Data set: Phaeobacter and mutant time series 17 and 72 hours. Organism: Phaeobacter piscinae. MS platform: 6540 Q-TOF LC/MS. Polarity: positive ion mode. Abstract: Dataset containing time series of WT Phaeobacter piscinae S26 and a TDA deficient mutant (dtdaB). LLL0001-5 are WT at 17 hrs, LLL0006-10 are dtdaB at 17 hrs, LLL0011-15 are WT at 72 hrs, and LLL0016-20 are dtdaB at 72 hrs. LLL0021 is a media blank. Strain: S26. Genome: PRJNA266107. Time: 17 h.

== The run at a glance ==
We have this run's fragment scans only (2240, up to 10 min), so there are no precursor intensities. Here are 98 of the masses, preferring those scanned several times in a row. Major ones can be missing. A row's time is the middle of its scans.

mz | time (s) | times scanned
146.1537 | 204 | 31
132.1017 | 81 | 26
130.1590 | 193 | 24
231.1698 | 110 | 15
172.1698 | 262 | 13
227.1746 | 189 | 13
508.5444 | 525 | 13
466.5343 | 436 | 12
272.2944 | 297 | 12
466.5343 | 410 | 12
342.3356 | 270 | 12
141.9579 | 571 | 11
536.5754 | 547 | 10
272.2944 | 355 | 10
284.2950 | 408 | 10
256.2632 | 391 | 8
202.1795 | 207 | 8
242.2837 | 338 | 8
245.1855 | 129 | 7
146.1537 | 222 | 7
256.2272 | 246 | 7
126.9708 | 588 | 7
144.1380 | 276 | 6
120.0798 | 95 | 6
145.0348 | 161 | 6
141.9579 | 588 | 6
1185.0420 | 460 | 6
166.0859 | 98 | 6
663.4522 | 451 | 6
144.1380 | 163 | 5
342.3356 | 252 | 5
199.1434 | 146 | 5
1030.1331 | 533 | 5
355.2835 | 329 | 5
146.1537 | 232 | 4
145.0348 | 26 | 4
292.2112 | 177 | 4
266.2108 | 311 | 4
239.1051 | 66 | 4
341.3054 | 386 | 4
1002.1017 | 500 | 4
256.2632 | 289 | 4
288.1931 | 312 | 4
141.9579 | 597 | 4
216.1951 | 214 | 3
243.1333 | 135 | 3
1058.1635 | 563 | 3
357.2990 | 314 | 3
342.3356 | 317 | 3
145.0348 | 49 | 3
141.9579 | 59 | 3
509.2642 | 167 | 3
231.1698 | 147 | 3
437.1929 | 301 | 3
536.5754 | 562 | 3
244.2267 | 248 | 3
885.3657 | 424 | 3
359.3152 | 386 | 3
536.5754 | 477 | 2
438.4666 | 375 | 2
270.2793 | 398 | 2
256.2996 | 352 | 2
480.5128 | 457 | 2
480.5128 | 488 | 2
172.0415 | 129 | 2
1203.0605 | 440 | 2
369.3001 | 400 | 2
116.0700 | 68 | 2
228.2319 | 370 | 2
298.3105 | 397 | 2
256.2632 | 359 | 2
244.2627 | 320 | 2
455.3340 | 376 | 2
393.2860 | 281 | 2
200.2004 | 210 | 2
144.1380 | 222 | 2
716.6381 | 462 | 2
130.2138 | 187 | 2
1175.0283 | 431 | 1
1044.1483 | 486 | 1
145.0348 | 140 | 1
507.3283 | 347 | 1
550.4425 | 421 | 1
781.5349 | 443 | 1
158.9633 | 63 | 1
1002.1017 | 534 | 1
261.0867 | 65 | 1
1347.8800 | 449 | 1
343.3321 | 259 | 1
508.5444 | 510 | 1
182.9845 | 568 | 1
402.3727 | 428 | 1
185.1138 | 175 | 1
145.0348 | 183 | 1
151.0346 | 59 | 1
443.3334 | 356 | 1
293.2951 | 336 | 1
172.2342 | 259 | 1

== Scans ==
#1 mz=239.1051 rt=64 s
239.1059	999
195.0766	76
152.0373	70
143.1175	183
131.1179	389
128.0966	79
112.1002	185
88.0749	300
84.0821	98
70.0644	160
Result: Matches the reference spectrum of 4-(2-Hydroxyethyl)-1-piperazineethanesulfonic acid. Formula C8H18N2O4S, ion [M+H]+, structure O=S(=O)([O-])CCN1CC[NH+](CCO)CC1.
Peak formulas, by exact mass:
- 239.1059 C8H19N2O4S+ (precursor)
- 152.0373 C4H10NO3S+ (loss of C4H9NO)
- 143.1175 C7H15N2O+ (loss of CH4O3S)
- 131.1179 C6H15N2O+
- 88.0749 C4H10NO+
- 70.0644 C4H8N+

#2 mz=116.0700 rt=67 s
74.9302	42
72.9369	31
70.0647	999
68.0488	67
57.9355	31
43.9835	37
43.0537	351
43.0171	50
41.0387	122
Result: C5H9NO2, seen as [M+H]+. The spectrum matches Proline, O=C(O)C1CCCN1 (MSI level 2).
Peak formulas, by exact mass:
- 70.0647 C4H8N+ pyrrolinium (proline/pyrrolidine immonium)
- 68.0488 C4H6N+ (loss of CH4O2)
- 43.0537 C3H7+ (loss of C2H3NO2)
- 41.0387 C3H5+ (loss of C2H5NO2)

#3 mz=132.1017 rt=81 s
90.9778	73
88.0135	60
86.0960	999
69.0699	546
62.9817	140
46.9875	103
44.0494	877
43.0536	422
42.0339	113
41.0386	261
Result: Tentative: Leucine (C6H13NO2, [M+H]+), CC(C)CC(N)C(=O)O, or a close isomer. Alternative with the same formula: Isoleucine (CCC(C)C(N)C(=O)O).
Peak formulas, by exact mass:
- 86.0960 C5H12N+ (loss of CH2O2)
- 69.0699 C5H9+ (loss of CH5NO2)
- 44.0494 C2H6N+ (loss of C4H8O2)
- 43.0536 C3H7+ (loss of C3H7NO2)
- 41.0386 C3H5+ (loss of C3H9NO2)

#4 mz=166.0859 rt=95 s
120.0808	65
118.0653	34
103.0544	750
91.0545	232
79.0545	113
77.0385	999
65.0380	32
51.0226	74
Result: C9H11NO2, seen as [M+H]+. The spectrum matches Phenylalanine, NC(Cc1ccccc1)C(=O)O (MSI level 2).
Peak formulas, by exact mass:
- 120.0808 C8H10N+ phenylalanine immonium
- 118.0653 C8H8N+ (loss of CH4O2)
- 103.0544 C8H7+ (loss of CH5NO2)
- 91.0545 C7H7+ benzyl/tropylium
- 79.0545 C6H7+ (*c1ccccc1)
- 77.0385 C6H5+ phenyl
- 65.0380 C5H5+
- 51.0226 C4H3+

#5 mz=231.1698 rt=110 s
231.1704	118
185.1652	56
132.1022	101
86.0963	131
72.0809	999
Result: Likely formula C11H22N2O3 ([M+H]+, ion C11H23N2O3+).
Ranked candidates for C11H22N2O3 [M+H]+:
- 0.08 Valylleucine, CC(C)CC(NC(=O)C(N)C(C)C)C(=O)O
- 0.05 ValylIsoleucine, CCC(C)C(NC(=O)C(N)C(C)C)C(=O)O
- 0.87 other
Peak formulas, by exact mass:
- 231.1704 C11H23N2O3+ (precursor)
- 185.1652 C10H21N2O+ (loss of CH2O2)
- 132.1022 C6H14NO2+ (loss of C5H9NO)
- 86.0963 C5H12N+
- 72.0809 C4H10N+

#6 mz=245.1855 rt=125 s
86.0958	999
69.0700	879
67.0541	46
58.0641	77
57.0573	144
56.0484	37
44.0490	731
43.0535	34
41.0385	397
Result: Likely formula C12H24N2O3 ([M+H]+, ion C12H25N2O3+).
Peak formulas, by exact mass:
- 86.0958 C5H12N+
- 69.0700 C5H9+
- 67.0541 C5H7+
- 58.0641 C3H8N+
- 44.0490 C2H6N+
- 41.0385 C3H5+

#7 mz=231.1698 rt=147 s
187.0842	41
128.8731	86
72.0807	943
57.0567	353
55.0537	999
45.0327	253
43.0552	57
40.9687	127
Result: Tentatively Valylleucine, CC(C)CC(NC(=O)C(N)C(C)C)C(=O)O or a related isomer (C11H22N2O3, [M+H]+).
Peak formulas, by exact mass:
- 72.0807 C4H10N+
- 55.0537 C4H7+
- 45.0327 C2H5O+
- 43.0552 C3H7+

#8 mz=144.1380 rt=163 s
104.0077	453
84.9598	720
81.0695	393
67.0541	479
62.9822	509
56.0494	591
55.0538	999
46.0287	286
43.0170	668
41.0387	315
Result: Likely formula C8H17NO ([M+H]+, ion C8H18NO+).
Ranked candidates for C8H17NO [M+H]+:
- 0.04 8-aminooctanal, NCCCCCCCC=O
- 0.03 2-aminooct-4-en-1-ol, CCCC=CCC(N)CO
- 0.03 Pseudoconhydrine, CCCC1CCC(O)CN1
- 0.90 other
Peak formulas, by exact mass:
- 81.0695 C6H9+
- 67.0541 C5H7+
- 56.0494 C3H6N+ (loss of C5H12O)
- 55.0538 C4H7+ (loss of C4H11NO)
- 46.0287 CH4NO+ (loss of C7H14)
- 43.0170 C2H3O+
- 41.0387 C3H5+

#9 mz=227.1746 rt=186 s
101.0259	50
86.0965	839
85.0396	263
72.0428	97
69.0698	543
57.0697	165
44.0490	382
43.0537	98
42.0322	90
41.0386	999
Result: Likely formula C12H22N2O2 ([M+H]+, ion C12H23N2O2+).
Ranked candidates for C12H22N2O2 [M+H]+:
- 0.15 Cyclo(L-leucyl-leucyl), CC(C)CC1NC(=O)C(CC(C)C)NC1=O
- 0.10 Cyclo-(Leu-Ile), CCC(C)C1N=C(O)C(CC(C)C)N=C1O
- 0.75 other
Peak formulas, by exact mass:
- 86.0965 C5H12N+
- 85.0396 C3H5N2O+
- 69.0698 C5H9+
- 57.0697 C4H9+
- 44.0490 C2H6N+
- 43.0537 C3H7+
- 41.0386 C3H5+

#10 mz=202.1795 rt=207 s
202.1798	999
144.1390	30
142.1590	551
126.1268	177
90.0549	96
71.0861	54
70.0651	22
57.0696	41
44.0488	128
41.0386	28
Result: Likely formula C11H23NO2 ([M+H]+, ion C11H24NO2+).
Ranked candidates for C11H23NO2 [M+H]+:
- 0.19 3-(octylamino)propanoic acid, CCCCCCCCNCCC(=O)O
- 0.07 methyl 2-(octylamino)acetate, CCCCCCCCNCC(=O)OC
- 0.74 other
Peak formulas, by exact mass:
- 202.1798 C11H24NO2+ (precursor)
- 144.1390 C8H18NO+ (loss of C3H6O)
- 142.1590 C9H20N+ (loss of C2H4O2)
- 126.1268 C8H16N+ (loss of C3H8O2)
- 90.0549 C3H8NO2+
- 71.0861 C5H11+
- 70.0651 C4H8N+
- 57.0696 C4H9+
- 44.0488 C2H6N+
- 41.0386 C3H5+

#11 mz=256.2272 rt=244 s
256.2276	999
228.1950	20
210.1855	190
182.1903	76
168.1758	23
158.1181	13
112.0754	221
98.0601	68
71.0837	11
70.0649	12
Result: Likely formula C15H29NO2 ([M+H]+, ion C15H30NO2+).
Ranked candidates for C15H29NO2 [M+H]+:
- 0.07 CCCCCCCCNC(=CC(=O)OCC)CC (in silico)
- 0.03 CCCCCCCCNC(C)=C(C)C(=O)OCC (in silico)
- 0.90 other
Peak formulas, by exact mass:
- 256.2276 C15H30NO2+ (precursor)
- 228.1950 C13H26NO2+ (loss of C2H4)
- 210.1855 C13H24NO+ (loss of C2H6O)
- 182.1903 C12H24N+ (loss of C3H6O2)
- 158.1181 C8H16NO2+ (loss of C7H14)
- 112.0754 C6H10NO+
- 98.0601 C5H8NO+
- 70.0649 C4H8N+

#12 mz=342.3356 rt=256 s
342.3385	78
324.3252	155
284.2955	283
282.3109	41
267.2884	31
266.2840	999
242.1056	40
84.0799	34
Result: Likely formula C21H43NO2 ([M+H]+, ion C21H44NO2+).
Peak formulas, by exact mass:
- 342.3385 C21H44NO2+ (precursor)
- 324.3252 C21H42NO+ (loss of H2O)
- 284.2955 C18H38NO+ (loss of C3H6O)
- 266.2840 C18H36N+ (loss of C3H8O2)

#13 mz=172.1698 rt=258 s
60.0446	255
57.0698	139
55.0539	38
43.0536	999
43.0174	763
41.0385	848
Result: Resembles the [M+H]+ spectrum of N-Octyl-2-pyrrolidone (CCCCCCCCN1CCCC1=O, m/z 198.1852); the precursor differs by -C2H2. Likely C10H21NO, observed as [M+H]+. Probably C2H2 fewer; the site is not known. The link is tentative.
Peak formulas, by exact mass:
- 60.0446 C2H6NO+
- 57.0698 C4H9+
- 55.0539 C4H7+
- 43.0536 C3H7+
- 43.0174 C2H3O+
- 41.0385 C3H5+

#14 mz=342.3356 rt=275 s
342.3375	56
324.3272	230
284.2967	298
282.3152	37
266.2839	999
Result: Likely formula C21H43NO2 ([M+H]+, ion C21H44NO2+).
Peak formulas, by exact mass:
- 342.3375 C21H44NO2+ (precursor)
- 324.3272 C21H42NO+ (loss of H2O)
- 266.2839 C18H36N+ (loss of C3H8O2)

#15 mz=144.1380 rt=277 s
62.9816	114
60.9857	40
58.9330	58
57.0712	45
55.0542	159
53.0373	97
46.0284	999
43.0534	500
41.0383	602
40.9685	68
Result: Likely formula C8H17NO ([M+H]+, ion C8H18NO+).
Ranked candidates for C8H17NO [M+H]+:
- 0.18 N-heptylformamide, CCCCCCCNC=O
- 0.05 N-[(2S)-heptan-2-yl]formamide, CCCCCC(C)NC=O
- 0.77 other
Peak formulas, by exact mass:
- 55.0542 C4H7+ (loss of C4H11NO)
- 46.0284 CH4NO+ (loss of C7H14)
- 43.0534 C3H7+
- 41.0383 C3H5+

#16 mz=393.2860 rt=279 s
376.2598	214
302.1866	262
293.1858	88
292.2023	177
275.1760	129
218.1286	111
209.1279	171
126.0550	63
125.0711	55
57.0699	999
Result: Likely CC(C)(C)C(=O)Nc1cc(NC(=O)C(C)(C)C)cc(NC(=O)C(C)(C)C)c1 (C21H33N3O3, [M+NH4]+).
Ranked candidates for C21H33N3O3 [M+NH4]+:
- 0.71 CC(C)(C)C(=O)Nc1cc(NC(=O)C(C)(C)C)cc(NC(=O)C(C)(C)C)c1
- 0.04 CC(C)(C)C(=O)Nc1cccc(NC(=O)C(C)(C)C)c1NC(=O)C(C)(C)C
- 0.25 other
Peak formulas, by exact mass:
- 376.2598 C21H34N3O3+ (loss of NH3)
- 302.1866 C19H26O3+•
- 293.1858 C16H25N2O3+
- 292.2023 C16H26N3O2+ (*Nc1cc(NC(=O)C(C)(C)C)cc(NC(=O)C(C)(C)C)c1)
- 275.1760 C16H23N2O2+ (*c1cc(NC(=O)C(C)(C)C)cc(NC(=O)C(C)(C)C)c1)
- 218.1286 C12H16N3O+
- 209.1279 C11H17N2O2+
- 126.0550 C6H8NO2+
- 125.0711 C6H9N2O+
- 57.0699 C4H9+ (*C(C)(C)C)

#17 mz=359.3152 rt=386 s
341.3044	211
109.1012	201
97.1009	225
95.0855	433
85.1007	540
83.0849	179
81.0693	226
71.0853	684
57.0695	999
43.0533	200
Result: C21H42O4, seen as [M+H]+: MG 18:0.
Peak formulas, by exact mass:
- 341.3044 C21H41O3+ (loss of H2O)
- 109.1012 C8H13+
- 97.1009 C7H13+
- 95.0855 C7H11+
- 85.1007 C6H13+
- 83.0849 C6H11+
- 81.0693 C6H9+
- 71.0853 C5H11+
- 57.0695 C4H9+

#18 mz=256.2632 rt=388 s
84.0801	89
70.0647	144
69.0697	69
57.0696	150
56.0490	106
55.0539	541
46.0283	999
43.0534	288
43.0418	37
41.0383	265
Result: Likely formula C16H33NO ([M+H]+, ion C16H34NO+).
Ranked candidates for C16H33NO [M+H]+:
- 0.06 N-hexadecylidenehydroxylamine, CCCCCCCCCCCCCCCC=NO
- 0.05 N-pentadecylmethanimine oxide, C=[N+]([O-])CCCCCCCCCCCCCCC
- 0.89 other
Peak formulas, by exact mass:
- 84.0801 C5H10N+
- 70.0647 C4H8N+
- 69.0697 C5H9+
- 57.0696 C4H9+
- 56.0490 C3H6N+
- 55.0539 C4H7+
- 46.0283 CH4NO+
- 43.0534 C3H7+
- 41.0383 C3H5+

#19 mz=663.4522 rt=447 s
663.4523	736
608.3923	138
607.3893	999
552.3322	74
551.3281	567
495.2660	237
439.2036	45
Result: Level 3: C42H63O4P | [M+H]+ | Tris(2,4-di-tert-butylphenyl)phosphate or isomer | CC(C)(C)c1ccc(OP(=O)(Oc2ccc(C(C)(C)C)cc2C(C)(C)C)Oc2ccc(C(C)(C)C)cc2C(C)(C)C)c(C(C)(C)C)c1.
Peak formulas, by exact mass:
- 663.4523 C42H64O4P+ (precursor)
- 607.3893 C38H56O4P+ (loss of C4H8)
- 551.3281 C34H48O4P+
- 495.2660 C30H40O4P+
- 439.2036 C26H32O4P+

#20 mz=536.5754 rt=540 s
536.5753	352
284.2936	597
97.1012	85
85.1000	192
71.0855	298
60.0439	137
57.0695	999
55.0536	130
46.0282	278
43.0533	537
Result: Likely formula C36H73NO ([M+H]+, ion C36H74NO+).
Ranked candidates for C36H73NO [M+H]+:
- 0.34 N-octadecyloctadecanamide, CCCCCCCCCCCCCCCCCCNC(=O)CCCCCCCCCCCCCCCCC
- 0.07 N-octadecyloctadecan-1-imine oxide, CCCCCCCCCCCCCCCCCC=[N+]([O-])CCCCCCCCCCCCCCCCCC
- 0.05 16-methyl-N-(16-methylheptadecyl)heptadecanamide, CC(C)CCCCCCCCCCCCCCCNC(=O)CCCCCCCCCCCCCCC(C)C
- 0.04 CCCCCCCCCCCCCCCCCCN(C=O)CCCCCCCCCCCCCCCCC (in silico)
- 0.50 other
Peak formulas, by exact mass:
- 536.5753 C36H74NO+ (precursor)
- 284.2936 C18H38NO+
- 97.1012 C7H13+
- 85.1000 C6H13+
- 71.0855 C5H11+
- 60.0439 C2H6NO+
- 57.0695 C4H9+
- 55.0536 C4H7+
- 46.0282 CH4NO+
- 43.0533 C3H7+

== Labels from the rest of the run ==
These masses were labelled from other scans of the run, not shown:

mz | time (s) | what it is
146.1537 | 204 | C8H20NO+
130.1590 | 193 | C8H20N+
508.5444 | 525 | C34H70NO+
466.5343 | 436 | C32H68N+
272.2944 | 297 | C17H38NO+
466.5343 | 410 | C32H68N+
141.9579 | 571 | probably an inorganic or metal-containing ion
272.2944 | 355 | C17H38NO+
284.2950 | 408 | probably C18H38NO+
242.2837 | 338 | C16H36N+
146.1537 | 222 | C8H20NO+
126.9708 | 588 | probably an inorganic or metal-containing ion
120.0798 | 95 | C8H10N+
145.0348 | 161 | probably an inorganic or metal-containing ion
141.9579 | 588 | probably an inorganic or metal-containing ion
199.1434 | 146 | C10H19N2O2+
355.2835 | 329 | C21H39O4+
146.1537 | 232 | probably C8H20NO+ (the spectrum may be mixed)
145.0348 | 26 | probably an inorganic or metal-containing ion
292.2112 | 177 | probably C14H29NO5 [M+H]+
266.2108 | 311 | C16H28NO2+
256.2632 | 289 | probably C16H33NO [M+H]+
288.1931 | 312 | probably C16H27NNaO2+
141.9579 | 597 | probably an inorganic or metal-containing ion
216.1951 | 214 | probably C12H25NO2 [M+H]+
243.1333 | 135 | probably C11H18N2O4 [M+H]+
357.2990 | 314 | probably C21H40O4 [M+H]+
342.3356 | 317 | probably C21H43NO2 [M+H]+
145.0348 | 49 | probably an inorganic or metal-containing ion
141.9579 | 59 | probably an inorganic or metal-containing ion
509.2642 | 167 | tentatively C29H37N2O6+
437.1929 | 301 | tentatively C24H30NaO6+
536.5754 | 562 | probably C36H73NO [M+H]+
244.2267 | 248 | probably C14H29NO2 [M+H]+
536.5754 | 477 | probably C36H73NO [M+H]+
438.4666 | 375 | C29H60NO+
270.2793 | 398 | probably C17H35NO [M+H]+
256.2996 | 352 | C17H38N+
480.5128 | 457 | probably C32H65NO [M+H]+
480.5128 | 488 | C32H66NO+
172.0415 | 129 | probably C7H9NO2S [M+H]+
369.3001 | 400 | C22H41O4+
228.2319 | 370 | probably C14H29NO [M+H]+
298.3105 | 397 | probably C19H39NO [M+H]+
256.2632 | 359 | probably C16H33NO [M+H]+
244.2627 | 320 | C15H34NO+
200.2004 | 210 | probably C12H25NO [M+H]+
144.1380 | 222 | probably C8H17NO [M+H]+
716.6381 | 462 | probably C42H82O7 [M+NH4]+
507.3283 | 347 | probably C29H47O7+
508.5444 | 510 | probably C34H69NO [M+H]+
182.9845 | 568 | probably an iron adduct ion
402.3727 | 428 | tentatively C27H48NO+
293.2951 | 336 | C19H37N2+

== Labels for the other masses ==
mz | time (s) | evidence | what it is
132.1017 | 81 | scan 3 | tentatively Leucine or an isomer, C6H13NO2 [M+H]+
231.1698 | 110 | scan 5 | probably C11H22N2O3 [M+H]+
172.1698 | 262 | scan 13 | probably C10H21NO [M+H]+
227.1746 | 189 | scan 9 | probably C12H22N2O2 [M+H]+
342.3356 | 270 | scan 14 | probably C21H43NO2 [M+H]+
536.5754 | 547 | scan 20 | probably C36H73NO [M+H]+
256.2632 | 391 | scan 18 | probably C16H33NO [M+H]+
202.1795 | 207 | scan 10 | probably C11H23NO2 [M+H]+
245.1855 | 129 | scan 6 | probably C12H24N2O3 [M+H]+
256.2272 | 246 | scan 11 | probably C15H29NO2 [M+H]+
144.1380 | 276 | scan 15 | probably C8H17NO [M+H]+
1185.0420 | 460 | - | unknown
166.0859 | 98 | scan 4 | putatively Phenylalanine, C9H11NO2 [M+H]+
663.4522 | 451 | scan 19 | tentatively Tris(2,4-di-tert-butylphenyl)phosphate or an isomer, C42H63O4P [M+H]+, usually a lab contaminant
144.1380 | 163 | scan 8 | probably C8H17NO [M+H]+
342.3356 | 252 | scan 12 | probably C21H43NO2 [M+H]+
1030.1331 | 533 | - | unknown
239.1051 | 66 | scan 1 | putatively 4-(2-Hydroxyethyl)-1-piperazineethanesulfonic acid, C8H18N2O4S [M+H]+, usually a lab contaminant
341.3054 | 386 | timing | probably [M+H-H2O]+ of the molecule that gives 359.3152 (putatively MG 18:0)
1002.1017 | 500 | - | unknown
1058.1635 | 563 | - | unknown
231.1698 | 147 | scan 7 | tentatively Valylleucine or an isomer, C11H22N2O3 [M+H]+
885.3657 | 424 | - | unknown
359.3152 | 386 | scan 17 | putatively MG 18:0, C21H42O4 [M+H]+
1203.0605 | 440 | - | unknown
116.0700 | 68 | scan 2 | putatively Proline, C5H9NO2 [M+H]+
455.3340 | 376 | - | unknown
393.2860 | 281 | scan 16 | likely CC(C)(C)C(=O)Nc1cc(NC(=O)C(C)(C)C)cc(NC(=O)C(C)(C)C)c1, C21H33N3O3 [M+NH4]+, usually a lab contaminant
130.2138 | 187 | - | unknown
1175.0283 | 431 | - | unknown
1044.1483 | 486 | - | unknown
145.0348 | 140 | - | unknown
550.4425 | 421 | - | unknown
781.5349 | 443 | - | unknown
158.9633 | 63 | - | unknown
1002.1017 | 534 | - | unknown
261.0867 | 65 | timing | probably [M+Na]+ of the molecule that gives 239.1051 (C8H18N2O4S), usually a lab contaminant
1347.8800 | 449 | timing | probably [2M+Na]+ of the molecule that gives 663.4522 (tentatively Tris(2,4-di-tert-butylphenyl)phosphate or an isomer), usually a lab contaminant
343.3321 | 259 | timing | probably [2M+H]+ of the molecule that gives 172.1698 (C10H21NO)
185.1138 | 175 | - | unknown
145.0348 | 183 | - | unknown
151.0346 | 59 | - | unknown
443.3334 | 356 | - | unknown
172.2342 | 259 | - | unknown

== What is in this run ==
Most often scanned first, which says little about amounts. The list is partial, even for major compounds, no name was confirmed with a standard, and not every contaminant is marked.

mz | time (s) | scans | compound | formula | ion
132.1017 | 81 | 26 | tentatively Leucine or an isomer | C6H13NO2 | [M+H]+
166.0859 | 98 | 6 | putatively Phenylalanine | C9H11NO2 | [M+H]+
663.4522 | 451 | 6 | tentatively Tris(2,4-di-tert-butylphenyl)phosphate or an isomer, usually a lab contaminant | C42H63O4P | [M+H]+
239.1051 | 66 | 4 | putatively 4-(2-Hydroxyethyl)-1-piperazineethanesulfonic acid, usually a lab contaminant | C8H18N2O4S | [M+H]+
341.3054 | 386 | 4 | putatively MG 18:0 | C21H42O4 | probably [M+H-H2O]+
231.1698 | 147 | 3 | tentatively Valylleucine or an isomer | C11H22N2O3 | [M+H]+
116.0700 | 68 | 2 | putatively Proline | C5H9NO2 | [M+H]+
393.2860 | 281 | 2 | likely CC(C)(C)C(=O)Nc1cc(NC(=O)C(C)(C)C)cc(NC(=O)C(C)(C)C)c1, usually a lab contaminant | C21H33N3O3 | [M+NH4]+